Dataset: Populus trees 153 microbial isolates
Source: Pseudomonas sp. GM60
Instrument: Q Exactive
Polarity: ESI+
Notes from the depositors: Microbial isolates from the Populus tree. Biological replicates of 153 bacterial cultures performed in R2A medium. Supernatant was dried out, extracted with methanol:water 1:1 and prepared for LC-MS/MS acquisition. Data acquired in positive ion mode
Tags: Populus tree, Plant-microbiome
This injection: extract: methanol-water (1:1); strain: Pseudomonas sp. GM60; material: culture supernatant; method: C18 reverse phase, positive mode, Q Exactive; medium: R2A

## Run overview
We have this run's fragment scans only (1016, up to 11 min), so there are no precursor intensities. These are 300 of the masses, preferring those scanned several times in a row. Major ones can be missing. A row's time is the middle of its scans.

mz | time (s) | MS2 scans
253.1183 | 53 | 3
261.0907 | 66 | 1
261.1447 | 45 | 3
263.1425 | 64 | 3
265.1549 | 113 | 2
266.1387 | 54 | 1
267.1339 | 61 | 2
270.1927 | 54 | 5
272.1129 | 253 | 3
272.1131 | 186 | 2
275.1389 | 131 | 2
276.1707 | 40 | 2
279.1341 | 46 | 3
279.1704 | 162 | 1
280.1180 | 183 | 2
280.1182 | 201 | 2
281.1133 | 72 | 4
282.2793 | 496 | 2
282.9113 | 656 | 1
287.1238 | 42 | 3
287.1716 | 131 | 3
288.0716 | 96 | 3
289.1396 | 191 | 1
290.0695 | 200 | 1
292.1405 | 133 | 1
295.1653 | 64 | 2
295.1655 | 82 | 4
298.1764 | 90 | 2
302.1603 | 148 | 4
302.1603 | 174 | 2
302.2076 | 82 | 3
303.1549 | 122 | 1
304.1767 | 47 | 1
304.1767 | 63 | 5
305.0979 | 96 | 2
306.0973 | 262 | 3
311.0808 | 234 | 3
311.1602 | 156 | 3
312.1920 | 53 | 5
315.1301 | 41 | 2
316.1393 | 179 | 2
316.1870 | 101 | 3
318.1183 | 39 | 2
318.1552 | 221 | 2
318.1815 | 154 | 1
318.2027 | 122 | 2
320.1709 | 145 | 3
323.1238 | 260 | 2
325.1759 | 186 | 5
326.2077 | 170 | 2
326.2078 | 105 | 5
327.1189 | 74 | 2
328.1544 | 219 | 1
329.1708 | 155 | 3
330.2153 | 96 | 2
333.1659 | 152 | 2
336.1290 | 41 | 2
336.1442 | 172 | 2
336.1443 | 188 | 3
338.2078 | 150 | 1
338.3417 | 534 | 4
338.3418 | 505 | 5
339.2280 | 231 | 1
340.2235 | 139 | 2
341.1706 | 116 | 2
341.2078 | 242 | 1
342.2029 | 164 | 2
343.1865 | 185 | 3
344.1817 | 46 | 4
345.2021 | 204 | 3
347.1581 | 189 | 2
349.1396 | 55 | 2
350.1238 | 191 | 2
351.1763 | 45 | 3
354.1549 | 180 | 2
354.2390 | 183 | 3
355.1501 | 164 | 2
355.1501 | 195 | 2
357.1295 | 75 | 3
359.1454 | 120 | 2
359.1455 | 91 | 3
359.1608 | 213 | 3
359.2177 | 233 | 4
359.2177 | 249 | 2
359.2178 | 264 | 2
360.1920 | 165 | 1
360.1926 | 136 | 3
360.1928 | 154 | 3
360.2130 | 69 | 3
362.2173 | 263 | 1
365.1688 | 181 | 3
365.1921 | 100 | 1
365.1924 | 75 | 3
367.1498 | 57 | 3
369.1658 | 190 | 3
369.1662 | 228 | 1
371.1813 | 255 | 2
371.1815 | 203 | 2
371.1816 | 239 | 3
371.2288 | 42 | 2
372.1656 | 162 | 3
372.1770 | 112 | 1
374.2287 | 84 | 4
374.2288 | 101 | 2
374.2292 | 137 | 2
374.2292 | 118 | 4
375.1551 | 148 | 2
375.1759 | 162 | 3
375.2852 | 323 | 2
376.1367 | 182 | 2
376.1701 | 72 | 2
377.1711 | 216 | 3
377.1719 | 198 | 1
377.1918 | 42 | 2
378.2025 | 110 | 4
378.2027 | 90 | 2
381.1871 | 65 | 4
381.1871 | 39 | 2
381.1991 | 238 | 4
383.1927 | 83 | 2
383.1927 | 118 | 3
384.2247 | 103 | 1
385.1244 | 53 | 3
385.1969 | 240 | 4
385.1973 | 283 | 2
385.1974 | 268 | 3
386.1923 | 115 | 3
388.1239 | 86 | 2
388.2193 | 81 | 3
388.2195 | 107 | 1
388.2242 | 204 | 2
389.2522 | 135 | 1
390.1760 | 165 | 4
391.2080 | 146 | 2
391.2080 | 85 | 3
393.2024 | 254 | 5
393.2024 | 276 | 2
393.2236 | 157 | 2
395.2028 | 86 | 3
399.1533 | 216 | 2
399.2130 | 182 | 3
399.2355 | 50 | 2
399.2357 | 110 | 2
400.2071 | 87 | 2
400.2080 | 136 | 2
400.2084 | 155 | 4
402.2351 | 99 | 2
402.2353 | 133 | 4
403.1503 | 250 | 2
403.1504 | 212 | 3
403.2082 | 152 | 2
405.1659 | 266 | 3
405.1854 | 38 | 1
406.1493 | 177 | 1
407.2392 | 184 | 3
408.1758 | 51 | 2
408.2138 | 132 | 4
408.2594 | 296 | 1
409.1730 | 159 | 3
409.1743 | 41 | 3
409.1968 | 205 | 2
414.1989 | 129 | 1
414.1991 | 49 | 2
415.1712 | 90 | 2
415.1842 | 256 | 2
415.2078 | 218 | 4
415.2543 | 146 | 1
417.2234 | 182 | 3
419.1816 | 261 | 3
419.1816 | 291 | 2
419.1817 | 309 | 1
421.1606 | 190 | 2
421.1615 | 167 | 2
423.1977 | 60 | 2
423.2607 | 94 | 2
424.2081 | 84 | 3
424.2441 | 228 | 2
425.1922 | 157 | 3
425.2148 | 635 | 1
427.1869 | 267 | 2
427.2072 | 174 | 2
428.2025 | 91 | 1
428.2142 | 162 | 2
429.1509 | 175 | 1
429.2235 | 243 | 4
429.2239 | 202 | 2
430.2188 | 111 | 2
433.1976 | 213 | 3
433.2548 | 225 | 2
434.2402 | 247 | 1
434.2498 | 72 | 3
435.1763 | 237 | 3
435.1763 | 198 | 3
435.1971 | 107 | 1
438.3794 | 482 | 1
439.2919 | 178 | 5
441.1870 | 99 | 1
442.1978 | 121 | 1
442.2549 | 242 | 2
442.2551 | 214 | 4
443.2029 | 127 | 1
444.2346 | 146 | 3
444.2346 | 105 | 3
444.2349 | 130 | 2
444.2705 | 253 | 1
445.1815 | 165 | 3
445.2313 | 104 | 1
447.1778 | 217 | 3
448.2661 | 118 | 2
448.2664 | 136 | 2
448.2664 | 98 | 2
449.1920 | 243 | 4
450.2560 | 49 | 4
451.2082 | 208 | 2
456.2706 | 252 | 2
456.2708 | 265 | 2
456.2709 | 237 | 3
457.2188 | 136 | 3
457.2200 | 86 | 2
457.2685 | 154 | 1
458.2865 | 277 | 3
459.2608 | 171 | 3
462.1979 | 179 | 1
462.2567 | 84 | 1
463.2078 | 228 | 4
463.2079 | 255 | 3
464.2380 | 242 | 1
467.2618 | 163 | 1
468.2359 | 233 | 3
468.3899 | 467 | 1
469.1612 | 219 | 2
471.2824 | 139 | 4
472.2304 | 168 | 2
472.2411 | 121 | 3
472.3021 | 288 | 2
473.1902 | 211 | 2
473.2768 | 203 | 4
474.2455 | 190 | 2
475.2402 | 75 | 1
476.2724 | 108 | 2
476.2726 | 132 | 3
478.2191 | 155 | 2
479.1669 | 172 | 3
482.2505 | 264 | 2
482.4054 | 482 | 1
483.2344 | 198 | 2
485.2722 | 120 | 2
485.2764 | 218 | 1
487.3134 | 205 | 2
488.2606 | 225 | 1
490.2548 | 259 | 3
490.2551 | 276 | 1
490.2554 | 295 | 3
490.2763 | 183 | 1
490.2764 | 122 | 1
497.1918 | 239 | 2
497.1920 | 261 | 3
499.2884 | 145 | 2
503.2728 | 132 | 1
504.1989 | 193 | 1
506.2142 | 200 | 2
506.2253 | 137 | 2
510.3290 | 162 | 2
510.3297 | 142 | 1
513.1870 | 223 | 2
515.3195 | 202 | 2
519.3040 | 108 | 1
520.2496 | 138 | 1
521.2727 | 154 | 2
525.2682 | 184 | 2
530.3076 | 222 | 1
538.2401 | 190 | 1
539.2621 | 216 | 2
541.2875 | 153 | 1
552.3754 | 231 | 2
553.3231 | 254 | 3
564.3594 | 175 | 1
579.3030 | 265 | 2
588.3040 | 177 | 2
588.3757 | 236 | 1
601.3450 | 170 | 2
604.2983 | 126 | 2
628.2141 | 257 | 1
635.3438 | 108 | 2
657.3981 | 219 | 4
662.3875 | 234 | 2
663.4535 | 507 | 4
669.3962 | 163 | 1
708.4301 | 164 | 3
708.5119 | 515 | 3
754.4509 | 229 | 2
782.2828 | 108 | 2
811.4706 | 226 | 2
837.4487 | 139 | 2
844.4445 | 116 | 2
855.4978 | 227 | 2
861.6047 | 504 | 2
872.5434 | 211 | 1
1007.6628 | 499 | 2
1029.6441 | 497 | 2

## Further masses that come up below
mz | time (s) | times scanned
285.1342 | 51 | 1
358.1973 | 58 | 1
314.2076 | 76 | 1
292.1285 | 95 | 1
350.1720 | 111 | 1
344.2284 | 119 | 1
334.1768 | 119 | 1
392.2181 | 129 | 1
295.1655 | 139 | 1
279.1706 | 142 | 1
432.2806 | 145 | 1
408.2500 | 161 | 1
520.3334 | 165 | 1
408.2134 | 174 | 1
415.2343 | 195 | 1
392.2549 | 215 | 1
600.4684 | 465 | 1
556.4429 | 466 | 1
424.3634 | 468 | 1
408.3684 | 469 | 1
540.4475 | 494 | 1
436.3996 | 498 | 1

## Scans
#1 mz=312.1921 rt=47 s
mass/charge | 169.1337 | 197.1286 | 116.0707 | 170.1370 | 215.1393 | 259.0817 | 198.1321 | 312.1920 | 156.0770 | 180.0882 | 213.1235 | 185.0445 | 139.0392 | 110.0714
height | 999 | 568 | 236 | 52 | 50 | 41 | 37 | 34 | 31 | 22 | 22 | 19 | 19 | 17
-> Tentatively Pro-Val-Pro, CC(C)C(NC(=O)C1CCCN1)C(=O)N1CCCC1C(=O)O or a related isomer (C15H25N3O4, [M+H]+). Estimated probability 0.52. Class: Carboxylic acids and derivatives.
Candidates for C15H25N3O4 [M+H]+, with the chance of each:
Pro-Val-Pro, CC(C)C(NC(=O)C1CCCN1)C(=O)N1CCCC1C(=O)O 42%
Val-pro-pro, CC(C)C(N)C(=O)N1CCCC1C(=O)N1CCCC1C(=O)O 11%
other 47%
Annotated peaks:
116.0707: C5H10NO2+
169.1337: C9H17N2O+
197.1286: C10H17N2O2+
215.1393: C10H19N2O3+ loss of C5H7NO
312.1920: precursor

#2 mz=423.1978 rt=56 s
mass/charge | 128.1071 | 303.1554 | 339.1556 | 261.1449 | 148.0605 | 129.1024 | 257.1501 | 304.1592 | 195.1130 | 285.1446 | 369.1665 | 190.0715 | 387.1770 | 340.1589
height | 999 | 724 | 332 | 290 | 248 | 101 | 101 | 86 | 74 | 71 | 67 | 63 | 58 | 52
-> Tentatively N-Fructosyl isoleucylglutamate, CCC(C)C(NCC1(O)OCC(O)C(O)C1O)C(=O)NC(CCC(=O)O)C(=O)O or a related isomer (C17H30N2O10, [M+H]+). Estimated probability 0.51.
Annotated peaks:
128.1071: C7H14NO+
148.0605: C5H10NO4+
190.0715: C7H12NO5+
195.1130: C10H15N2O2+
257.1501: C12H21N2O4+
261.1449: C11H21N2O5+
285.1446: C13H21N2O5+
303.1554: C13H23N2O6+
339.1556: C16H23N2O6+
369.1665: C17H25N2O7+ loss of 3 H2O
387.1770: C17H27N2O8+ loss of 2 H2O

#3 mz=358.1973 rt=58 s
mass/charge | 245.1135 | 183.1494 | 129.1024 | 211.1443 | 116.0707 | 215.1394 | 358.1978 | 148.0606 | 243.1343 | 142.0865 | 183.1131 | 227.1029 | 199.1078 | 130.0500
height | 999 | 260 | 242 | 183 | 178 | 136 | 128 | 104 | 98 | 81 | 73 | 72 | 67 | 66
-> Tentatively Ile-Pro-Glu, CCC(C)C(N)C(=O)N1CCCC1C(=O)NC(CCC(=O)O)C(=O)O or a related isomer (C16H27N3O6, [M+H]+). Estimated probability 0.52.
Candidates for C16H27N3O6 [M+H]+, with the chance of each:
Ile-Pro-Glu, CCC(C)C(N)C(=O)N1CCCC1C(=O)NC(CCC(=O)O)C(=O)O 15%
Leu-Pro-Glu, CC(C)CC(N)C(=O)N1CCCC1C(=O)NC(CCC(=O)O)C(=O)O 10%
other 75%
Annotated peaks:
116.0707: C5H10NO2+
130.0500: C5H8NO3+
142.0865: C7H12NO2+
148.0606: C5H10NO4+
183.1131: C9H15N2O2+
183.1494: C10H19N2O+
199.1078: C9H15N2O3+
211.1443: C11H19N2O2+
215.1394: C10H19N2O3+
227.1029: C10H15N2O4+
243.1343: C11H19N2O4+
245.1135: C10H17N2O5+
358.1978: precursor

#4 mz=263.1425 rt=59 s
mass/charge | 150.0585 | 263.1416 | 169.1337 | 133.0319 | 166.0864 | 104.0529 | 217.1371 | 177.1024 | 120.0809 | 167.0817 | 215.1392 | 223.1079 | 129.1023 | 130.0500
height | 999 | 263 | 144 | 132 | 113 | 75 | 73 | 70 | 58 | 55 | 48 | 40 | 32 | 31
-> Tentatively H-Ile-Met-OH, CCC(C)C(N)C(=O)NC(CCSC)C(=O)O or a related isomer (C11H22N2O3S, [M+H]+). Estimated probability 0.58. Class: Carboxylic acids and derivatives.
Annotated peaks:
104.0529: C4H10NS+
133.0319: C5H9O2S+
150.0585: C5H12NO2S+
166.0864: C9H12NO2+
167.0817: C8H11N2O2+
169.1337: C9H17N2O+ loss of C2H6O2S
177.1024: C10H13N2O+
215.1392: C10H19N2O3+ loss of CH4S
217.1371: C10H21N2OS+ loss of CH2O2
263.1416: precursor

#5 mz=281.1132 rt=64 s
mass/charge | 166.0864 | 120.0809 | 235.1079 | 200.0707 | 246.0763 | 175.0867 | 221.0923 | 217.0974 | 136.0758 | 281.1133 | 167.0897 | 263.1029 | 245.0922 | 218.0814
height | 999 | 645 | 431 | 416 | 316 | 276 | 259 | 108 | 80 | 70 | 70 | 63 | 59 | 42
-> C13H16N2O5, seen as [M+H]+. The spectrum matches Asp-Phe, NC(CC(=O)O)C(O)=NC(Cc1ccccc1)C(=O)O (MSI level 2). (Organic acids and derivatives / Carboxylic acids and derivatives).
Annotated peaks:
166.0864: C9H12NO2+
175.0867: C10H11N2O+
200.0707: C12H10NO2+
217.0974: C12H13N2O2+ loss of CH2O2 + H2O
218.0814: C12H12NO3+ loss of CH5NO2
221.0923: C11H13N2O3+ (piece *C(N)C(O)=NC(Cc1ccccc1)C(=O)O)
235.1079: C12H15N2O3+ loss of CH2O2
245.0922: C13H13N2O3+ loss of 2 H2O
246.0763: C13H12NO4+ loss of H2O + NH3
263.1029: C13H15N2O4+ loss of H2O
281.1133: precursor

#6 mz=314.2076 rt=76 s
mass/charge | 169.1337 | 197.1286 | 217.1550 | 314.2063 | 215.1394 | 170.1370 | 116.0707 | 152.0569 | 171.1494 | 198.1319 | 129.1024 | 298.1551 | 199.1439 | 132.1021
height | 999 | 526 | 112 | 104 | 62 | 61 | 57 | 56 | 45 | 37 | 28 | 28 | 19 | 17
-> [M+H]+ of C15H27N3O4; probably Pro-Val-Val, CC(C)C(NC(=O)C(NC(=O)C1CCCN1)C(C)C)C(=O)O or a near isomer. Estimated probability 0.78. Class: Polypeptides.
Annotated peaks:
116.0707: C5H10NO2+
169.1337: C9H17N2O+
171.1494: C9H19N2O+
197.1286: C10H17N2O2+
215.1394: C10H19N2O3+ loss of C5H9NO
217.1550: C10H21N2O3+ loss of C5H7NO
314.2063: precursor

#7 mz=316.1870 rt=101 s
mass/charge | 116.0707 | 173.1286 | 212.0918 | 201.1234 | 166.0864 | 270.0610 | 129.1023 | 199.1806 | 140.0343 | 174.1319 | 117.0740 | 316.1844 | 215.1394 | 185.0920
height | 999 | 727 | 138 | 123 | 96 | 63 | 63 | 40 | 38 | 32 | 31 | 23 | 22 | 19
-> Tentatively Leu-Ser-Pro, CC(C)CC(N)C(=O)NC(CO)C(=O)N1CCCC1C(=O)O or a related isomer (C14H25N3O5, [M+H]+). Estimated probability 0.51. Class: Carboxylic acids and derivatives.
Annotated peaks:
116.0707: C5H10NO2+
166.0864: C9H12NO2+
173.1286: C8H17N2O2+
201.1234: C9H17N2O3+
212.0918: C10H14NO4+
316.1844: precursor

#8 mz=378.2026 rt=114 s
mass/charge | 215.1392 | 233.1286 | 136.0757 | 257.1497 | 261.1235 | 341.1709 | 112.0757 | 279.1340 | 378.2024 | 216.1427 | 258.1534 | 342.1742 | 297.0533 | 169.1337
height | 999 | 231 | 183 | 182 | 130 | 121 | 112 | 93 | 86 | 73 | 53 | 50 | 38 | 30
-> [M+H]+ of C19H27N3O5; probably Tyr-Pro-Val, CC(C)C(NC(=O)C1CCCN1C(=O)C(N)Cc1ccc(O)cc1)C(=O)O or a near isomer. Estimated probability 0.72.
Annotated peaks:
112.0757: C6H10NO+
136.0757: C8H10NO+
215.1392: C10H19N2O3+
233.1286: C13H17N2O2+
257.1497: C12H21N2O4+
261.1235: C14H17N2O3+
279.1340: C14H19N2O4+ loss of C5H9NO
378.2024: precursor

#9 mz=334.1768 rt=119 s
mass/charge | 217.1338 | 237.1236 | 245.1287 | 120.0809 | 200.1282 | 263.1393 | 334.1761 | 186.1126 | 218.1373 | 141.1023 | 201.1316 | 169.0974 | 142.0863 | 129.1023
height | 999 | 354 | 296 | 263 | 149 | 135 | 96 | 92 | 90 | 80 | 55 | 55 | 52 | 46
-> Tentatively Pro-Phe-Ala, CC(NC(=O)C(Cc1ccccc1)NC(=O)C1CCCN1)C(=O)O or a related isomer (C17H23N3O4, [M+H]+). Estimated probability 0.52. Class: Polypeptides.
Candidates for C17H23N3O4 [M+H]+, with the chance of each:
Pro-Phe-Ala, CC(NC(=O)C(Cc1ccccc1)NC(=O)C1CCCN1)C(=O)O 37%
other 63%
Annotated peaks:
141.1023: C7H13N2O+
142.0863: C7H12NO2+
169.0974: C8H13N2O2+
186.1126: C9H16NO3+
200.1282: C10H18NO3+
217.1338: C13H17N2O+
237.1236: C12H17N2O3+ loss of C5H7NO
245.1287: C14H17N2O2+ loss of C3H7NO2
263.1393: C14H19N2O3+ loss of C3H5NO
334.1761: precursor

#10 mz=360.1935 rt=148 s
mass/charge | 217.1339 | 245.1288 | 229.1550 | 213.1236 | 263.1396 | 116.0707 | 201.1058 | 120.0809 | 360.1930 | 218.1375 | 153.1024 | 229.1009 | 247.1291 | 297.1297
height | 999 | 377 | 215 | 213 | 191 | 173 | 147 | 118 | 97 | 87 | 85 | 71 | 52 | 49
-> [M+H]+ of C19H25N3O4; probably Phe-Pro-Pro, NC(Cc1ccccc1)C(=O)N1CCCC1C(=O)N1CCCC1C(=O)O or a near isomer. Estimated probability 0.73. Class: Polypeptides.
Annotated peaks:
116.0707: C5H10NO2+
153.1024: C8H13N2O+
213.1236: C10H17N2O3+
217.1339: C13H17N2O+
229.1009: C18H13+
229.1550: C11H21N2O3+
245.1288: C14H17N2O2+
263.1396: C14H19N2O3+ loss of C5H7NO
360.1930: precursor

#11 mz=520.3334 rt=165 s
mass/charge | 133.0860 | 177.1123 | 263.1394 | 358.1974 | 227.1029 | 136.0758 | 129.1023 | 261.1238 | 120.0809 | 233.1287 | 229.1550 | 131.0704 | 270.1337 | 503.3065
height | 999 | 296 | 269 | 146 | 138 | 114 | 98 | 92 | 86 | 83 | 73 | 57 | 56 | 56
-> [M+NH4]+ of C22H46O12; probably undecaethylene glycol, OCCOCCOCCOCCOCCOCCOCCOCCOCCOCCOCCO or a near isomer. Estimated probability 0.77. Class: Organooxygen compounds.
Candidates for C22H46O12 [M+NH4]+, with the chance of each:
undecaethylene glycol, OCCOCCOCCOCCOCCOCCOCCOCCOCCOCCOCCO 38%
other 62%
Annotated peaks:
131.0704: C6H11O3+
133.0860: C6H13O3+
177.1123: C8H17O4+
270.1337: C13H20NO5+
503.3065: C22H47O12+ loss of NH3

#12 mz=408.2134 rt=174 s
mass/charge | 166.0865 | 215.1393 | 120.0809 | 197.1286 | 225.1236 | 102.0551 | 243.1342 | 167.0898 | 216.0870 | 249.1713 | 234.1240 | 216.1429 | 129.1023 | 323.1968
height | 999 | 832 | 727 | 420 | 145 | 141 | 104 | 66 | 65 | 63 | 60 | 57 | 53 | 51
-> Tentatively Glu-Leu-Phe, CC(C)CC(NC(=O)C(N)CCC(=O)O)C(=O)NC(Cc1ccccc1)C(=O)O or a related isomer (C20H29N3O6, [M+H]+). Estimated probability 0.52. Class: Polypeptides.
Candidates for C20H29N3O6 [M+H]+, with the chance of each:
Glu-Leu-Phe, CC(C)CC(NC(=O)C(N)CCC(=O)O)C(=O)NC(Cc1ccccc1)C(=O)O 27%
other 73%
Annotated peaks:
102.0551: C4H8NO2+
166.0865: C9H12NO2+
197.1286: C10H17N2O2+
215.1393: C10H19N2O3+
216.0870: C9H14NO5+
225.1236: C11H17N2O3+
234.1240: C12H16N3O2+
243.1342: C11H19N2O4+
323.1968: C17H27N2O4+ loss of C3H3NO2

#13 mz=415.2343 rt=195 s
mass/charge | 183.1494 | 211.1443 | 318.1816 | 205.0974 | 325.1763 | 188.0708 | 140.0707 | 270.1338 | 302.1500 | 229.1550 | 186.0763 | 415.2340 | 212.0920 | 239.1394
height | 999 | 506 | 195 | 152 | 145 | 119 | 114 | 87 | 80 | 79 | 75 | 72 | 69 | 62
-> Tentatively CC(C)CC(NC(=O)C1CCCN1)C(=O)NC(Cc1c[nH]c2ccccc12)C(=O)O or a related isomer (C22H30N4O4, [M+H]+). Estimated probability 0.50.
Annotated peaks:
140.0707: C7H10NO2+
183.1494: C10H19N2O+
186.0763: C8H12NO4+
188.0708: C11H10NO2+
205.0974: C11H13N2O2+
211.1443: C11H19N2O2+
212.0920: C10H14NO4+
229.1550: C11H21N2O3+
239.1394: C12H19N2O3+
302.1500: C16H20N3O3+
318.1816: C17H24N3O3+ loss of C5H7NO
415.2340: precursor

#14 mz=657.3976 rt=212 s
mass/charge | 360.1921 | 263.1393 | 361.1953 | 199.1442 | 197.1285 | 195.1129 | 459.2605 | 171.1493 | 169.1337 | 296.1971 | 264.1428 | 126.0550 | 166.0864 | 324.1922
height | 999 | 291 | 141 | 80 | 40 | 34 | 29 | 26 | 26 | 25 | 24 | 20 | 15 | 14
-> [M+H]+ of C34H52N6O7; probably CC(C)C(N)C(=O)NC(C(=O)NC(C(=O)N1CCCC1C(=O)N1CCCC1C(=O)NC(Cc1ccccc1)C(=O)O)C(C)C)C(C)C or a near isomer. Estimated probability 0.72. Class: Polypeptides.
Annotated peaks:
197.1285: C10H17N2O2+
199.1442: C10H19N2O2+
263.1393: C14H19N2O3+
360.1921: C19H26N3O4+

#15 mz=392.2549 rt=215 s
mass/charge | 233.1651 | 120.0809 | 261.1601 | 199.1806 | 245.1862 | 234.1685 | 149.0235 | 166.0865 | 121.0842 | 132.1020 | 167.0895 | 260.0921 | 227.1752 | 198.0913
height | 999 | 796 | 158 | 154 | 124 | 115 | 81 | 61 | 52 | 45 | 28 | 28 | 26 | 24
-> Tentatively Phe-Leu-Leu, CC(C)CC(NC(=O)C(CC(C)C)NC(=O)C(N)Cc1ccccc1)C(=O)O or a related isomer (C21H33N3O4, [M+H]+). Estimated probability 0.53. Class: Polypeptides.
Candidates for C21H33N3O4 [M+H]+, with the chance of each:
Phe-Leu-Leu, CC(C)CC(NC(=O)C(CC(C)C)NC(=O)C(N)Cc1ccccc1)C(=O)O 34%
Phe-Leu-Ile, CCC(C)C(NC(=O)C(CC(C)C)NC(=O)C(N)Cc1ccccc1)C(=O)O 14%
Phe-Ile-Leu, CCC(C)C(NC(=O)C(N)Cc1ccccc1)C(=O)NC(CC(C)C)C(=O)O 8%
Phe-Ile-Ile, CCC(C)C(NC(=O)C(NC(=O)C(N)Cc1ccccc1)C(C)CC)C(=O)O 5%
other 39%
Annotated peaks:
132.1020: C6H14NO2+
149.0235: C8H5O3+
166.0865: C9H12NO2+
199.1806: C11H23N2O+
233.1651: C14H21N2O+
245.1862: C12H25N2O3+
261.1601: C15H21N2O2+

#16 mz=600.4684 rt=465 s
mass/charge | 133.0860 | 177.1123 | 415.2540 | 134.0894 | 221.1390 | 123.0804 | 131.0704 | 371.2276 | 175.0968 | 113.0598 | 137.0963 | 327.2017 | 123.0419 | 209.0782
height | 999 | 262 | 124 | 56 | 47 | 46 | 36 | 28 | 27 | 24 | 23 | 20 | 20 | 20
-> [M+NH4]+ of C30H62O10; probably Polidocanol, CCCCCCCCCCCCOCCOCCOCCOCCOCCOCCOCCOCCOCCO or a near isomer. Estimated probability 0.76. Class: Organooxygen compounds.
Annotated peaks:
123.0804: C8H11O+
133.0860: C6H13O3+
177.1123: C8H17O4+
221.1390: C10H21O5+
415.2540: C18H39O10+

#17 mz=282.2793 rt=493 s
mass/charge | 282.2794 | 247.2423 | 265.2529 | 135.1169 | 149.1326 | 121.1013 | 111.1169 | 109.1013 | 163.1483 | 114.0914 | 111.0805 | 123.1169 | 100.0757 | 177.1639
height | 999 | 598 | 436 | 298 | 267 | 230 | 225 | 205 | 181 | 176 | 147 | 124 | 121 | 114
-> A weak lead: FA 18:1 amide, C18H35NO, [M+H]+. Estimated probability 0.52.
Annotated peaks:
100.0757: C5H10NO+
109.1013: C8H13+
111.0805: C7H11O+
111.1169: C8H15+
114.0914: C6H12NO+
121.1013: C9H13+
123.1169: C9H15+
135.1169: C10H15+
149.1326: C11H17+
247.2423: C18H31+ loss of H2O + NH3
265.2529: C18H33O+ loss of NH3
282.2794: precursor

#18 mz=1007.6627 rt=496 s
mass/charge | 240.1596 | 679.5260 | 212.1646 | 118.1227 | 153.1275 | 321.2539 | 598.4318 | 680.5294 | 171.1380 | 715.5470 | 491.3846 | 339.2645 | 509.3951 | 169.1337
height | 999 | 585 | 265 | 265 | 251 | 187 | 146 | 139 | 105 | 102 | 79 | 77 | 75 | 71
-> Tentatively CCCCCCCC(CC(=O)NC(CO)C(=O)NC(CO)CC(C)C)OC(=O)CC(CCCCCCC)OC(=O)CC(CCCCCCC)OC1OC(C)C(O)C(OC2OC(C)C(O)C(O)C2O)C1O or a related isomer (C51H94N2O17, [M+H]+). Estimated probability 0.52. Class: Fatty Acyls.
Candidates for C51H94N2O17 [M+H]+, with the chance of each:
CCCCCCCC(CC(=O)NC(CO)C(=O)NC(CO)CC(C)C)OC(=O)CC(CCCCCCC)OC(=O)CC(CCCCCCC)OC1OC(C)C(O)C(OC2OC(C)C(O)C(O)C2O)C1O 19%
other 81%
Annotated peaks:
118.1227: C6H16NO+
153.1275: C10H17O+
169.1337: C9H17N2O+
171.1380: C10H19O2+
212.1646: C12H22NO2+
240.1596: C13H22NO3+
321.2539: C19H33N2O2+
339.2645: C19H35N2O3+
491.3846: C29H51N2O4+
509.3951: C29H53N2O5+
598.4318: C33H60NO8+
679.5260: C39H71N2O7+
715.5470: C39H75N2O9+

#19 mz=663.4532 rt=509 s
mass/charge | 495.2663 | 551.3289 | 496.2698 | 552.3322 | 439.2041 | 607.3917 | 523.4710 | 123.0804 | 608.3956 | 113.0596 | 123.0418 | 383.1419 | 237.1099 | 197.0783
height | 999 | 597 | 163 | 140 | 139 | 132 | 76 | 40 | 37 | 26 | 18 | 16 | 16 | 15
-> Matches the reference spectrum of Tris(2,4-di-tert-butylphenyl)phosphate. Formula C42H63O4P, ion [M+H]+, structure CC(C)(C)c1ccc(OP(=O)(Oc2ccc(C(C)(C)C)cc2C(C)(C)C)Oc2ccc(C(C)(C)C)cc2C(C)(C)C)c(C(C)(C)C)c1. Belongs to Organic phosphoric acids and derivatives.
Annotated peaks:
383.1419: C22H24O4P+
439.2041: C26H32O4P+
495.2663: C30H40O4P+
551.3289: C34H48O4P+
607.3917: C38H56O4P+ loss of C4H8

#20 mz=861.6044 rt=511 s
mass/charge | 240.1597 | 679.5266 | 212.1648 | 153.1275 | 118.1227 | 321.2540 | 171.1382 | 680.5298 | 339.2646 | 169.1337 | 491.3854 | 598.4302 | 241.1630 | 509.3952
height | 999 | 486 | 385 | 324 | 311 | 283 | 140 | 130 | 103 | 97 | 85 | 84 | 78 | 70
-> Tentatively CCCCCCCC(CC(=O)NC(CO)C(=O)NC(CO)CC(C)C)OC(=O)CC(CCCCCCC)OC(=O)CC(CCCCCCC)OC1OC(C)C(O)C(O)C1O or a related isomer (C45H84N2O13, [M+H]+). Estimated probability 0.51.
Candidates for C45H84N2O13 [M+H]+, with the chance of each:
CCCCCCCC(CC(=O)NC(CO)C(=O)NC(CO)CC(C)C)OC(=O)CC(CCCCCCC)OC(=O)CC(CCCCCCC)OC1OC(C)C(O)C(O)C1O 11%
other 89%
Annotated peaks:
118.1227: C6H16NO+
153.1275: C10H17O+
169.1337: C9H17N2O+
171.1382: C10H19O2+
212.1648: C12H22NO2+
240.1597: C13H22NO3+
321.2540: C19H33N2O2+
339.2646: C19H35N2O3+
491.3854: C29H51N2O4+
509.3952: C29H53N2O5+
598.4302: C33H60NO8+
679.5266: C39H71N2O7+

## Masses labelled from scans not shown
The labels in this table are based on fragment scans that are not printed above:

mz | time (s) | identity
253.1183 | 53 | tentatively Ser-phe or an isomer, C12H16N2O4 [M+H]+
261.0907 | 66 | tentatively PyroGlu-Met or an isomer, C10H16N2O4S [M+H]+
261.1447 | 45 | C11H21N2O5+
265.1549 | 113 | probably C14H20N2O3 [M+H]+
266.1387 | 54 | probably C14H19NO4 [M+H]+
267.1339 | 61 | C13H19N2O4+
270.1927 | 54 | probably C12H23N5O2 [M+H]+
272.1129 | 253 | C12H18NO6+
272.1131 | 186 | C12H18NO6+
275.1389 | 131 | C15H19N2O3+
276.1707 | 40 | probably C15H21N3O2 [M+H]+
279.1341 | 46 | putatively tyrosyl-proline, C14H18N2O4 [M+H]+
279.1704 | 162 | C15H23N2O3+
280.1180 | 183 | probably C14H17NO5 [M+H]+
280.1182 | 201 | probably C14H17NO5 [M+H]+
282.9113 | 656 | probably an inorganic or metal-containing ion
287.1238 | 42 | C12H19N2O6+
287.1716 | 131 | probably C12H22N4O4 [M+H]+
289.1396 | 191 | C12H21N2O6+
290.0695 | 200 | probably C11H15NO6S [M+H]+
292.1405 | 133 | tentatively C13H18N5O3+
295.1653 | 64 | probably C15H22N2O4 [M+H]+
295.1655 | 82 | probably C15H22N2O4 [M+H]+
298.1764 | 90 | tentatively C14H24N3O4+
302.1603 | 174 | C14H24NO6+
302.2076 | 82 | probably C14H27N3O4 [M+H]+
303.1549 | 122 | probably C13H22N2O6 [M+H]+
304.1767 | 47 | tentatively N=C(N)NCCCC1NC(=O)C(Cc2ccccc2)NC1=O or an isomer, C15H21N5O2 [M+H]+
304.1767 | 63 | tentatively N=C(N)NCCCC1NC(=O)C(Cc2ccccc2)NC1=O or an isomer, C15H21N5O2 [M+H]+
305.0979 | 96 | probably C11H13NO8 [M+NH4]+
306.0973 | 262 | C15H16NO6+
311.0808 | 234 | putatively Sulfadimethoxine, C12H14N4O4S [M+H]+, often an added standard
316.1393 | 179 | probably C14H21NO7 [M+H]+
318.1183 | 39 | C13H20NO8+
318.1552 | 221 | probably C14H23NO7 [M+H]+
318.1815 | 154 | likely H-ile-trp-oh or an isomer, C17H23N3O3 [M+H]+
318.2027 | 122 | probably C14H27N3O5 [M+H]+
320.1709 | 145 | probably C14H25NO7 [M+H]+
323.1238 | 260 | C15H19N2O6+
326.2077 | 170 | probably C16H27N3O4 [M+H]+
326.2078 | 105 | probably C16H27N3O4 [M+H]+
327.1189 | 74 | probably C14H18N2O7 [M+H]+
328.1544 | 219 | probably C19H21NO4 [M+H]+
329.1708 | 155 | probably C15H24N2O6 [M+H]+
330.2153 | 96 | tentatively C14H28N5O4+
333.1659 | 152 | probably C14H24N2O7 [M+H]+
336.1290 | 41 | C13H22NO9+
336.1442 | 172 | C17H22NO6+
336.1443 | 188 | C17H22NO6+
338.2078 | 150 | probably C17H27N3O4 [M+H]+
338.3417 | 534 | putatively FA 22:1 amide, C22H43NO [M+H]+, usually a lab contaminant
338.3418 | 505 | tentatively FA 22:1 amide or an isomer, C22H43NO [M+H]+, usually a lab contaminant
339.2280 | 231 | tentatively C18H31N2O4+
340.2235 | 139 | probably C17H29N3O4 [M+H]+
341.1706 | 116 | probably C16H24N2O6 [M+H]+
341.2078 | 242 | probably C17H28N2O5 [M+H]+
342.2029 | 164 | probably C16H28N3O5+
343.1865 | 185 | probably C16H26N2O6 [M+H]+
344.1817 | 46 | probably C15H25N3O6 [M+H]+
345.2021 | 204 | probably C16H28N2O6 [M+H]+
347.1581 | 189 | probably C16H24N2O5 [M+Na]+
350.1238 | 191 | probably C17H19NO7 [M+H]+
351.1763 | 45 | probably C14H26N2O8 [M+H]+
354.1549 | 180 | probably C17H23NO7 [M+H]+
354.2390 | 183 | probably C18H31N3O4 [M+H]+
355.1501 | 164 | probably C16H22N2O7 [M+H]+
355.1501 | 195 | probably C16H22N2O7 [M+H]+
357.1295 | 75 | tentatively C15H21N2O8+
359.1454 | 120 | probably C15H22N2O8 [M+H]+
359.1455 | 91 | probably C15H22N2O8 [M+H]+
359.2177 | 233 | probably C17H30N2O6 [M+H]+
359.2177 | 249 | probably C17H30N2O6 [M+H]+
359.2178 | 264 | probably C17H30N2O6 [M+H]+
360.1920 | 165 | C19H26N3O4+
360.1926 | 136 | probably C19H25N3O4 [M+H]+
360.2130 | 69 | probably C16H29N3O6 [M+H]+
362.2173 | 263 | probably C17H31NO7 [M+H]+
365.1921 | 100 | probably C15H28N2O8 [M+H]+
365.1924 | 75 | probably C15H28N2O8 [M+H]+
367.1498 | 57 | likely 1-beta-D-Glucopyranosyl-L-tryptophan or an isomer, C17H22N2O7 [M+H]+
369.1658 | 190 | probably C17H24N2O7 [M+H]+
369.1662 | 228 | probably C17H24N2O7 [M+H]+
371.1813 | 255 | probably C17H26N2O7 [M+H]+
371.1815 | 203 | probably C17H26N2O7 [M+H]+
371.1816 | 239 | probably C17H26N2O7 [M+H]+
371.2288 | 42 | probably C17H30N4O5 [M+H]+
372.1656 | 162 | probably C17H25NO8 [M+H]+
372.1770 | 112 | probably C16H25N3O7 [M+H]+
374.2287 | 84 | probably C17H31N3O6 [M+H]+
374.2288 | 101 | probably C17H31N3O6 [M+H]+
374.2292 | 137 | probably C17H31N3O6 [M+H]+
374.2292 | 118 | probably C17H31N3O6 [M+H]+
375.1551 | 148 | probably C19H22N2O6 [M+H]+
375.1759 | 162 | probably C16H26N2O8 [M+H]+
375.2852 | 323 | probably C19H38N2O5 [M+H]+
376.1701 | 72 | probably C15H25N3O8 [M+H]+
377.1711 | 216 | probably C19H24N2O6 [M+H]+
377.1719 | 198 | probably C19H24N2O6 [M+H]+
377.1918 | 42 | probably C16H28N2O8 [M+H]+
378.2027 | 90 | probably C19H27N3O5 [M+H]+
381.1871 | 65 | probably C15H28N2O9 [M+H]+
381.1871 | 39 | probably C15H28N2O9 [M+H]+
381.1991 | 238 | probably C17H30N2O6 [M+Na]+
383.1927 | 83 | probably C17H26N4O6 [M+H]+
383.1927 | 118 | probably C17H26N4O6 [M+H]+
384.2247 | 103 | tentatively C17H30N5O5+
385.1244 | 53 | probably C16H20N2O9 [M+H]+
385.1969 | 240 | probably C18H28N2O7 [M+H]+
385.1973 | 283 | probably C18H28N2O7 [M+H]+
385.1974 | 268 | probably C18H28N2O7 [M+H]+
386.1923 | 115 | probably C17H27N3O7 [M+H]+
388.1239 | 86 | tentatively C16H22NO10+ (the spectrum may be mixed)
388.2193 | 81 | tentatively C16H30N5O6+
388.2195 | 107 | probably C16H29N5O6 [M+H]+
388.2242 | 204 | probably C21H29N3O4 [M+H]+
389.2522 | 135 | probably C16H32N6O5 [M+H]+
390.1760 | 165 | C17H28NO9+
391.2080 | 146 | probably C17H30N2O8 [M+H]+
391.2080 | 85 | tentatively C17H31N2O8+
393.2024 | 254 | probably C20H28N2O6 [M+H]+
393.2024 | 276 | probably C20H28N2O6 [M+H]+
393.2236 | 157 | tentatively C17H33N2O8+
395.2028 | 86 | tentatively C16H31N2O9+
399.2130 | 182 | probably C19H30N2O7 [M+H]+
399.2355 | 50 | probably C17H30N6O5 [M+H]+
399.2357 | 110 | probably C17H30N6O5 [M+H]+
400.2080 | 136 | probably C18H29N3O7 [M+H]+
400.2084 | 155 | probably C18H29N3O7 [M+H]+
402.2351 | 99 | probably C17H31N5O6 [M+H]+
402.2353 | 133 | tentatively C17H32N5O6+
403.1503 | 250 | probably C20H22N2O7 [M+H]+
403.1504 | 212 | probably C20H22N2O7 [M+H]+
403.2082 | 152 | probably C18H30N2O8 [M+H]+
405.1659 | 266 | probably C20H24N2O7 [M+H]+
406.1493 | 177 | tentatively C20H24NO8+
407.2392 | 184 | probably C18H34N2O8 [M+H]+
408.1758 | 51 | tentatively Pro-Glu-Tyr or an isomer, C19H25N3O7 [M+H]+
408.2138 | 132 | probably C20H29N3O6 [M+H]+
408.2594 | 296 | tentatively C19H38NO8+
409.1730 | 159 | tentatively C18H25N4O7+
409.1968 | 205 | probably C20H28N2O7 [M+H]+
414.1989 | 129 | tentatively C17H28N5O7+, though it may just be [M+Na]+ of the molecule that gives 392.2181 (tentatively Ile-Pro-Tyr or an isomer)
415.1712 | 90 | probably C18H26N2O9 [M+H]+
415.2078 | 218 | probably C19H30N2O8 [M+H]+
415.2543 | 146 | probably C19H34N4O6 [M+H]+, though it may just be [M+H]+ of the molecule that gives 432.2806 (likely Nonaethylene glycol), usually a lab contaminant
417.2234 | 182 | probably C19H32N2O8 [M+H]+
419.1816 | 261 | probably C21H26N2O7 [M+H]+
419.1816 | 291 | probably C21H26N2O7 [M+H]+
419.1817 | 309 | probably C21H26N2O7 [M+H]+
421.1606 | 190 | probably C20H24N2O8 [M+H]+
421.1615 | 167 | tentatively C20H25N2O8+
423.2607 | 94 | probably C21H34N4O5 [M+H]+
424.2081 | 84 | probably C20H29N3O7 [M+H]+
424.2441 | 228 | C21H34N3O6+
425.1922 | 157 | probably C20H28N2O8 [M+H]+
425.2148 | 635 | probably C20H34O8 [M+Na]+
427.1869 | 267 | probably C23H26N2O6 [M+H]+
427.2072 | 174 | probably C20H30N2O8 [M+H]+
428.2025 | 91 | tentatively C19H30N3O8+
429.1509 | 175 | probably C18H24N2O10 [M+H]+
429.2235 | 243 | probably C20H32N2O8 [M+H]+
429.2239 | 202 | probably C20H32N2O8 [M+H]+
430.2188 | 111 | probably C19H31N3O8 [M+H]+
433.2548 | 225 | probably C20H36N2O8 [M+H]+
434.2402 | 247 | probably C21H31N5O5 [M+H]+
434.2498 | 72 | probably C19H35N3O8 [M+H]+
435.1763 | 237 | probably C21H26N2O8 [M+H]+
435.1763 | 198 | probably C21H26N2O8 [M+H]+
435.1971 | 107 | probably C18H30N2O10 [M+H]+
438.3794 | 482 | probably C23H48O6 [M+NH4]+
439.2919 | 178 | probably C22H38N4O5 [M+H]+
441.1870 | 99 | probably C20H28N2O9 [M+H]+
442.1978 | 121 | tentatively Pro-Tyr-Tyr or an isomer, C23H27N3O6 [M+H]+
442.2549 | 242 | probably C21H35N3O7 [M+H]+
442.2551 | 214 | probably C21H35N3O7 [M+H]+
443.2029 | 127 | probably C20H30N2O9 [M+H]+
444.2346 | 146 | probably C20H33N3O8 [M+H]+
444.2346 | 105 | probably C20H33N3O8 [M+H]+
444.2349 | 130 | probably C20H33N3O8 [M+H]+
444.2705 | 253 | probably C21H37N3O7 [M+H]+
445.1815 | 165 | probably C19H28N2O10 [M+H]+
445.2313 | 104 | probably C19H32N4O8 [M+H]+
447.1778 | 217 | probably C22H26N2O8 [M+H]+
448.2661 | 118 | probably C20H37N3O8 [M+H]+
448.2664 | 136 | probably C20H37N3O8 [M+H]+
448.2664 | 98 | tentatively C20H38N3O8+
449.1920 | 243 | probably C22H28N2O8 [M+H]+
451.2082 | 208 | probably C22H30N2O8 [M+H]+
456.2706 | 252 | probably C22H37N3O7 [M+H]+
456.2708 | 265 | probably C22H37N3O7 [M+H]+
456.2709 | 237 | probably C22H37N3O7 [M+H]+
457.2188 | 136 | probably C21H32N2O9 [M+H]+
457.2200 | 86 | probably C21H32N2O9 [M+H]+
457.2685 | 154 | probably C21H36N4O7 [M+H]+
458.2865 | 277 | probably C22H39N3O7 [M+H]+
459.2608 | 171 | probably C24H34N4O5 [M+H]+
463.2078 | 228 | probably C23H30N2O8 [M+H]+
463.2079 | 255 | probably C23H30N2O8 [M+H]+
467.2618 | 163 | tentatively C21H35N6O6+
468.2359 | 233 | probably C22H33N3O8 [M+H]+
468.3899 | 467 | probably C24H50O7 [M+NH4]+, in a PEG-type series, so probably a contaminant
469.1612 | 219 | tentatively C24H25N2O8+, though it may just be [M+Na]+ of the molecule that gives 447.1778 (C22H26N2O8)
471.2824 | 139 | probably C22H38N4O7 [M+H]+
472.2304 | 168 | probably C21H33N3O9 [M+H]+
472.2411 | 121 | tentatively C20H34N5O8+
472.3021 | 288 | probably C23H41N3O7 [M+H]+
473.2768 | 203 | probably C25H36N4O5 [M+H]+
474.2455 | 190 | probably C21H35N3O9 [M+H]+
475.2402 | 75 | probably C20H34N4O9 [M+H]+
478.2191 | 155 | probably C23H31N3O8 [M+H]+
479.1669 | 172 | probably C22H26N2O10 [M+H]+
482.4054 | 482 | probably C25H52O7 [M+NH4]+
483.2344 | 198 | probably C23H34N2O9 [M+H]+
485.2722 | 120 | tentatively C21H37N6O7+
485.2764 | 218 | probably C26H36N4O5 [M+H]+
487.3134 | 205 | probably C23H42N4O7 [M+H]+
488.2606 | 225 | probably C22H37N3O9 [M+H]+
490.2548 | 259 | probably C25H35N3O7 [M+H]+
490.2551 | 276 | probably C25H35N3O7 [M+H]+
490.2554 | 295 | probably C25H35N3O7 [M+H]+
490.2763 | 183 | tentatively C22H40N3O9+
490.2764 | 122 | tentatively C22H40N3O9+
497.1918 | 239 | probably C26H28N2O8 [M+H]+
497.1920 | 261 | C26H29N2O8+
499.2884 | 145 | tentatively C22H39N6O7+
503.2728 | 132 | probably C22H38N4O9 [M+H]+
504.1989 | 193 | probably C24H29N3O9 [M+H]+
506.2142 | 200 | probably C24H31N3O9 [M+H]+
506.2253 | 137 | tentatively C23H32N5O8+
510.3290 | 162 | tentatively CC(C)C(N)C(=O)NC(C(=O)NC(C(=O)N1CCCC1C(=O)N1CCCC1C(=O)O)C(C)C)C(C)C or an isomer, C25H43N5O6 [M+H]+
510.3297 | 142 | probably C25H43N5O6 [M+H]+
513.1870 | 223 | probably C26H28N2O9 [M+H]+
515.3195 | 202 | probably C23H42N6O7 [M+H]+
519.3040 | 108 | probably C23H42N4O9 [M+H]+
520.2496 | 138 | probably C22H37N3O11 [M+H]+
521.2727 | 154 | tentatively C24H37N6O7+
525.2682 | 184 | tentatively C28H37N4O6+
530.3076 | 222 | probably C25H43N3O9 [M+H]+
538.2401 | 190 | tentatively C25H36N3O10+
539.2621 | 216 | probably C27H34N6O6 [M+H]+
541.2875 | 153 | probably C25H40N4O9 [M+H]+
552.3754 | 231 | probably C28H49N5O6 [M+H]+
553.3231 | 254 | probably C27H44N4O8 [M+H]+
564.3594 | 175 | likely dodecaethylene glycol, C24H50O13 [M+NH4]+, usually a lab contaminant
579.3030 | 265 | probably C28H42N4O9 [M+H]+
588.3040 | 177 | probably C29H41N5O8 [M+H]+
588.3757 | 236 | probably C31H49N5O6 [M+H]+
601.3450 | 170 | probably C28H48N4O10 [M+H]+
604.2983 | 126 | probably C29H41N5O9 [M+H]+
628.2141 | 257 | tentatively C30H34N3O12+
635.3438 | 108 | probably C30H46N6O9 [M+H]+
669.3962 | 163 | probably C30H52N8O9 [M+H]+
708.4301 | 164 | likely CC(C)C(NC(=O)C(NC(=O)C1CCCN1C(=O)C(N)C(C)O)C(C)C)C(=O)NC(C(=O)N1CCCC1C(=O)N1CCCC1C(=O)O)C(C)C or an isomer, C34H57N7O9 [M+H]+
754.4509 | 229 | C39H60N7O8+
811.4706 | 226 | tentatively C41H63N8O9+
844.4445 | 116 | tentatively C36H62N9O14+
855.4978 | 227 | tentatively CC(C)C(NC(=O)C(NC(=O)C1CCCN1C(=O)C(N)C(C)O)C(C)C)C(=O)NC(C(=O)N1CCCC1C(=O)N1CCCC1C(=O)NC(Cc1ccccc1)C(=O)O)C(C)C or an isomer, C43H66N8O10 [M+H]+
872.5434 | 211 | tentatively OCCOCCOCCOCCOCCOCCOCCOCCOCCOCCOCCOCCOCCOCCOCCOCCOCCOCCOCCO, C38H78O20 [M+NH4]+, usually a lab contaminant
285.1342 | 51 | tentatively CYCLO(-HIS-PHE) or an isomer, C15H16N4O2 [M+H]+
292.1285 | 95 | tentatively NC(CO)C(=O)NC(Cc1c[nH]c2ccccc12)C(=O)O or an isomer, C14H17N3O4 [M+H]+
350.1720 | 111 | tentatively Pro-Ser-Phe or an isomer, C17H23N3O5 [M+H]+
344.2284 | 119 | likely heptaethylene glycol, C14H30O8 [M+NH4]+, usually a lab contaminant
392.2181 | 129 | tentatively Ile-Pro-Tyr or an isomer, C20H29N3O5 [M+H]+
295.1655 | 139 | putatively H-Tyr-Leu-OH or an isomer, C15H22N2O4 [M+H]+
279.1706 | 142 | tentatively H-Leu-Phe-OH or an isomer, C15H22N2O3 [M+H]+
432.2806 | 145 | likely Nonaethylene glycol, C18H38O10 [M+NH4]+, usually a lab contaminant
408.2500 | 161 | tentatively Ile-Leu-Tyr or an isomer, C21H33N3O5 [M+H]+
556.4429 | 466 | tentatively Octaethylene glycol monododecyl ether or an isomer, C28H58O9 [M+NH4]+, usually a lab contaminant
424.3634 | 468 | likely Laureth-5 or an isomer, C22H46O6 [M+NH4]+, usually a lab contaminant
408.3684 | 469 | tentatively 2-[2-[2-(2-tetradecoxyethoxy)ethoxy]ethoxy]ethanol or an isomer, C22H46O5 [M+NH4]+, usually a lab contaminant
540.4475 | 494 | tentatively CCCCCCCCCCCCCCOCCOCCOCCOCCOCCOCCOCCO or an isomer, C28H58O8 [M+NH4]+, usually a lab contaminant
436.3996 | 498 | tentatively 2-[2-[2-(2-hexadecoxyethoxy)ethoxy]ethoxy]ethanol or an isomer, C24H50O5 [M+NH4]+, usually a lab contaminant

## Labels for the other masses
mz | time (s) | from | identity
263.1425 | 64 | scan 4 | tentatively H-Ile-Met-OH or an isomer, C11H22N2O3S [M+H]+
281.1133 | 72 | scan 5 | putatively Asp-Phe, C13H16N2O5 [M+H]+
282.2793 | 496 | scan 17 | tentatively FA 18:1 amide, C18H35NO [M+H]+, usually a lab contaminant
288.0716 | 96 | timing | probably [M+H]+ of the molecule that gives 305.0979 (C11H13NO8)
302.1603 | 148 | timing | probably [M+H-H2O]+ of the molecule that gives 320.1709 (C14H25NO7)
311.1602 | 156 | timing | probably [M+H-H2O]+ of the molecule that gives 329.1708 (C15H24N2O6)
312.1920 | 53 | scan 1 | tentatively Pro-Val-Pro or an isomer, C15H25N3O4 [M+H]+
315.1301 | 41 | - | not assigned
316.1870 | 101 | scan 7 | tentatively Leu-Ser-Pro or an isomer, C14H25N3O5 [M+H]+
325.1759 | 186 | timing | probably [M+H-H2O]+ of the molecule that gives 343.1865 (C16H26N2O6)
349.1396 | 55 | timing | probably [M+H-H2O]+ of the molecule that gives 367.1498 (likely 1-beta-D-Glucopyranosyl-L-tryptophan or an isomer)
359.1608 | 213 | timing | probably [M+H-H2O]+ of the molecule that gives 377.1711 (C19H24N2O6)
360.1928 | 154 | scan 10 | likely Phe-Pro-Pro or an isomer, C19H25N3O4 [M+H]+
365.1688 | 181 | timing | probably [M+Na]+ of the molecule that gives 343.1865 (C16H26N2O6)
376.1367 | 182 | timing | probably [M+Na]+ of the molecule that gives 354.1549 (C17H23NO7)
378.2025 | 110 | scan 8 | likely Tyr-Pro-Val or an isomer, C19H27N3O5 [M+H]+
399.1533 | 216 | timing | probably [M+Na]+ of the molecule that gives 377.1711 (C19H24N2O6)
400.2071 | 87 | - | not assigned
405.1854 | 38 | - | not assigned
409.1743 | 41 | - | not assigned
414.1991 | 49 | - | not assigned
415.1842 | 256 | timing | probably [M+Na]+ of the molecule that gives 393.2024 (C20H28N2O6)
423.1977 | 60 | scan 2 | tentatively N-Fructosyl isoleucylglutamate or an isomer, C17H30N2O10 [M+H]+
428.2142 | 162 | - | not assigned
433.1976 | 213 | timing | probably [M+H-H2O]+ of the molecule that gives 451.2082 (C22H30N2O8)
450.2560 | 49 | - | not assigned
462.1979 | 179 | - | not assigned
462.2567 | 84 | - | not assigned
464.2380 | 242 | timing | probably [M+Na]+ of the molecule that gives 442.2549 (C21H35N3O7)
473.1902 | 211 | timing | probably [M+Na]+ of the molecule that gives 451.2082 (C22H30N2O8)
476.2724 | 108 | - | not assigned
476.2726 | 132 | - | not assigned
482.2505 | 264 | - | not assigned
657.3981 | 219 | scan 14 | likely CC(C)C(N)C(=O)NC(C(=O)NC(C(=O)N1CCCC1C(=O)N1CCCC1C(=O)NC(Cc1ccccc1)C(=O)O)C(C)C)C(C)C or an isomer, C34H52N6O7 [M+H]+
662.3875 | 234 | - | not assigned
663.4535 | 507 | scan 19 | putatively Tris(2,4-di-tert-butylphenyl)phosphate, C42H63O4P [M+H]+, usually a lab contaminant
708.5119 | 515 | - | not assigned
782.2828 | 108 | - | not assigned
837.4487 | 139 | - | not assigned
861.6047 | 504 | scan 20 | tentatively CCCCCCCC(CC(=O)NC(CO)C(=O)NC(CO)CC(C)C)OC(=O)CC(CCCCCCC)OC(=O)CC(CCCCCCC)OC1OC(C)C(O)C(O)C1O or an isomer, C45H84N2O13 [M+H]+
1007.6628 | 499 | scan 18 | tentatively CCCCCCCC(CC(=O)NC(CO)C(=O)NC(CO)CC(C)C)OC(=O)CC(CCCCCCC)OC(=O)CC(CCCCCCC)OC1OC(C)C(O)C(OC2OC(C)C(O)C(O)C2O)C1O or an isomer, C51H94N2O17 [M+H]+
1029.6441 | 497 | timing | probably [M+Na]+ of the molecule that gives 1007.6628 (C51H94N2O17)
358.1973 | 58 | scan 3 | tentatively Ile-Pro-Glu or an isomer, C16H27N3O6 [M+H]+
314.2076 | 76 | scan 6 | likely Pro-Val-Val or an isomer, C15H27N3O4 [M+H]+
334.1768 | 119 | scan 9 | tentatively Pro-Phe-Ala or an isomer, C17H23N3O4 [M+H]+
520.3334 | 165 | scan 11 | likely undecaethylene glycol or an isomer, C22H46O12 [M+NH4]+, usually a lab contaminant
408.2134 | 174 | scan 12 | tentatively Glu-Leu-Phe or an isomer, C20H29N3O6 [M+H]+
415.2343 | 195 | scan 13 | tentatively CC(C)CC(NC(=O)C1CCCN1)C(=O)NC(Cc1c[nH]c2ccccc12)C(=O)O or an isomer, C22H30N4O4 [M+H]+
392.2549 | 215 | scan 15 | tentatively Phe-Leu-Leu or an isomer, C21H33N3O4 [M+H]+
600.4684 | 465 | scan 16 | likely Polidocanol or an isomer, C30H62O10 [M+NH4]+, usually a lab contaminant

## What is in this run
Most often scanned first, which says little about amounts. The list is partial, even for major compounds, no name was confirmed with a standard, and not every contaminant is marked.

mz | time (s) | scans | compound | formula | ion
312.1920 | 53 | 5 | tentatively Pro-Val-Pro or an isomer | C15H25N3O4 | [M+H]+
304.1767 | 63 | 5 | tentatively N=C(N)NCCCC1NC(=O)C(Cc2ccccc2)NC1=O or an isomer | C15H21N5O2 | [M+H]+
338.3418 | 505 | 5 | tentatively FA 22:1 amide or an isomer, usually a lab contaminant | C22H43NO | [M+H]+
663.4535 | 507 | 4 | putatively Tris(2,4-di-tert-butylphenyl)phosphate, usually a lab contaminant | C42H63O4P | [M+H]+
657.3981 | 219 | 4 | likely CC(C)C(N)C(=O)NC(C(=O)NC(C(=O)N1CCCC1C(=O)N1CCCC1C(=O)NC(Cc1ccccc1)C(=O)O)C(C)C)C(C)C or an isomer | C34H52N6O7 | [M+H]+
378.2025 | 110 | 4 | likely Tyr-Pro-Val or an isomer | C19H27N3O5 | [M+H]+
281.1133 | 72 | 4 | putatively Asp-Phe | C13H16N2O5 | [M+H]+
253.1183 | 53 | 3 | tentatively Ser-phe or an isomer | C12H16N2O4 | [M+H]+
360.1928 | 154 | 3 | likely Phe-Pro-Pro or an isomer | C19H25N3O4 | [M+H]+
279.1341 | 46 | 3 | putatively tyrosyl-proline | C14H18N2O4 | [M+H]+
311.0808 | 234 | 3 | putatively Sulfadimethoxine, often an added standard | C12H14N4O4S | [M+H]+
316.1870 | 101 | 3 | tentatively Leu-Ser-Pro or an isomer | C14H25N3O5 | [M+H]+
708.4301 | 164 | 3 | likely CC(C)C(NC(=O)C(NC(=O)C1CCCN1C(=O)C(N)C(C)O)C(C)C)C(=O)NC(C(=O)N1CCCC1C(=O)N1CCCC1C(=O)O)C(C)C or an isomer | C34H57N7O9 | [M+H]+
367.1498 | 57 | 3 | likely 1-beta-D-Glucopyranosyl-L-tryptophan or an isomer | C17H22N2O7 | [M+H]+
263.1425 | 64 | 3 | tentatively H-Ile-Met-OH or an isomer | C11H22N2O3S | [M+H]+
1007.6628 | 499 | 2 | tentatively CCCCCCCC(CC(=O)NC(CO)C(=O)NC(CO)CC(C)C)OC(=O)CC(CCCCCCC)OC(=O)CC(CCCCCCC)OC1OC(C)C(O)C(OC2OC(C)C(O)C(O)C2O)C1O or an isomer | C51H94N2O17 | [M+H]+
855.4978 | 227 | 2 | tentatively CC(C)C(NC(=O)C(NC(=O)C1CCCN1C(=O)C(N)C(C)O)C(C)C)C(=O)NC(C(=O)N1CCCC1C(=O)N1CCCC1C(=O)NC(Cc1ccccc1)C(=O)O)C(C)C or an isomer | C43H66N8O10 | [M+H]+
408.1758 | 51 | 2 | tentatively Pro-Glu-Tyr or an isomer | C19H25N3O7 | [M+H]+
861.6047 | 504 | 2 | tentatively CCCCCCCC(CC(=O)NC(CO)C(=O)NC(CO)CC(C)C)OC(=O)CC(CCCCCCC)OC(=O)CC(CCCCCCC)OC1OC(C)C(O)C(O)C1O or an isomer | C45H84N2O13 | [M+H]+
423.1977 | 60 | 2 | tentatively N-Fructosyl isoleucylglutamate or an isomer | C17H30N2O10 | [M+H]+
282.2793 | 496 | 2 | tentatively FA 18:1 amide, usually a lab contaminant | C18H35NO | [M+H]+
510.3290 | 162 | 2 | tentatively CC(C)C(N)C(=O)NC(C(=O)NC(C(=O)N1CCCC1C(=O)N1CCCC1C(=O)O)C(C)C)C(C)C or an isomer | C25H43N5O6 | [M+H]+
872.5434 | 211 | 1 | tentatively OCCOCCOCCOCCOCCOCCOCCOCCOCCOCCOCCOCCOCCOCCOCCOCCOCCOCCOCCO, usually a lab contaminant | C38H78O20 | [M+NH4]+
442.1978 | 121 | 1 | tentatively Pro-Tyr-Tyr or an isomer | C23H27N3O6 | [M+H]+
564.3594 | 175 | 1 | likely dodecaethylene glycol, usually a lab contaminant | C24H50O13 | [M+NH4]+
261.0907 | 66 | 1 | tentatively PyroGlu-Met or an isomer | C10H16N2O4S | [M+H]+
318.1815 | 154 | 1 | likely H-ile-trp-oh or an isomer | C17H23N3O3 | [M+H]+
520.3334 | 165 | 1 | likely undecaethylene glycol or an isomer, usually a lab contaminant | C22H46O12 | [M+NH4]+
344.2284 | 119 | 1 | likely heptaethylene glycol, usually a lab contaminant | C14H30O8 | [M+NH4]+
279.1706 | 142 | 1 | tentatively H-Leu-Phe-OH or an isomer | C15H22N2O3 | [M+H]+
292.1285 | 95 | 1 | tentatively NC(CO)C(=O)NC(Cc1c[nH]c2ccccc12)C(=O)O or an isomer | C14H17N3O4 | [M+H]+
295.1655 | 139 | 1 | putatively H-Tyr-Leu-OH or an isomer | C15H22N2O4 | [M+H]+
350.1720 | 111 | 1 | tentatively Pro-Ser-Phe or an isomer | C17H23N3O5 | [M+H]+
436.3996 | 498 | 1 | tentatively 2-[2-[2-(2-hexadecoxyethoxy)ethoxy]ethoxy]ethanol or an isomer, usually a lab contaminant | C24H50O5 | [M+NH4]+
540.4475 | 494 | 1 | tentatively CCCCCCCCCCCCCCOCCOCCOCCOCCOCCOCCOCCO or an isomer, usually a lab contaminant | C28H58O8 | [M+NH4]+
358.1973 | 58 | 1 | tentatively Ile-Pro-Glu or an isomer | C16H27N3O6 | [M+H]+
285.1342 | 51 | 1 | tentatively CYCLO(-HIS-PHE) or an isomer | C15H16N4O2 | [M+H]+
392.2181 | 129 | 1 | tentatively Ile-Pro-Tyr or an isomer | C20H29N3O5 | [M+H]+
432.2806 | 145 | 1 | likely Nonaethylene glycol, usually a lab contaminant | C18H38O10 | [M+NH4]+
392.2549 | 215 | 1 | tentatively Phe-Leu-Leu or an isomer | C21H33N3O4 | [M+H]+
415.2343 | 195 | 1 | tentatively CC(C)CC(NC(=O)C1CCCN1)C(=O)NC(Cc1c[nH]c2ccccc12)C(=O)O or an isomer | C22H30N4O4 | [M+H]+
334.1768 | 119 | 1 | tentatively Pro-Phe-Ala or an isomer | C17H23N3O4 | [M+H]+
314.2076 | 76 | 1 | likely Pro-Val-Val or an isomer | C15H27N3O4 | [M+H]+
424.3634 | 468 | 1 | likely Laureth-5 or an isomer, usually a lab contaminant | C22H46O6 | [M+NH4]+
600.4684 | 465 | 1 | likely Polidocanol or an isomer, usually a lab contaminant | C30H62O10 | [M+NH4]+
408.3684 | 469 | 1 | tentatively 2-[2-[2-(2-tetradecoxyethoxy)ethoxy]ethoxy]ethanol or an isomer, usually a lab contaminant | C22H46O5 | [M+NH4]+
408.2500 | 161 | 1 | tentatively Ile-Leu-Tyr or an isomer | C21H33N3O5 | [M+H]+
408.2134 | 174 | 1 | tentatively Glu-Leu-Phe or an isomer | C20H29N3O6 | [M+H]+
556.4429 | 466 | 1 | tentatively Octaethylene glycol monododecyl ether or an isomer, usually a lab contaminant | C28H58O9 | [M+NH4]+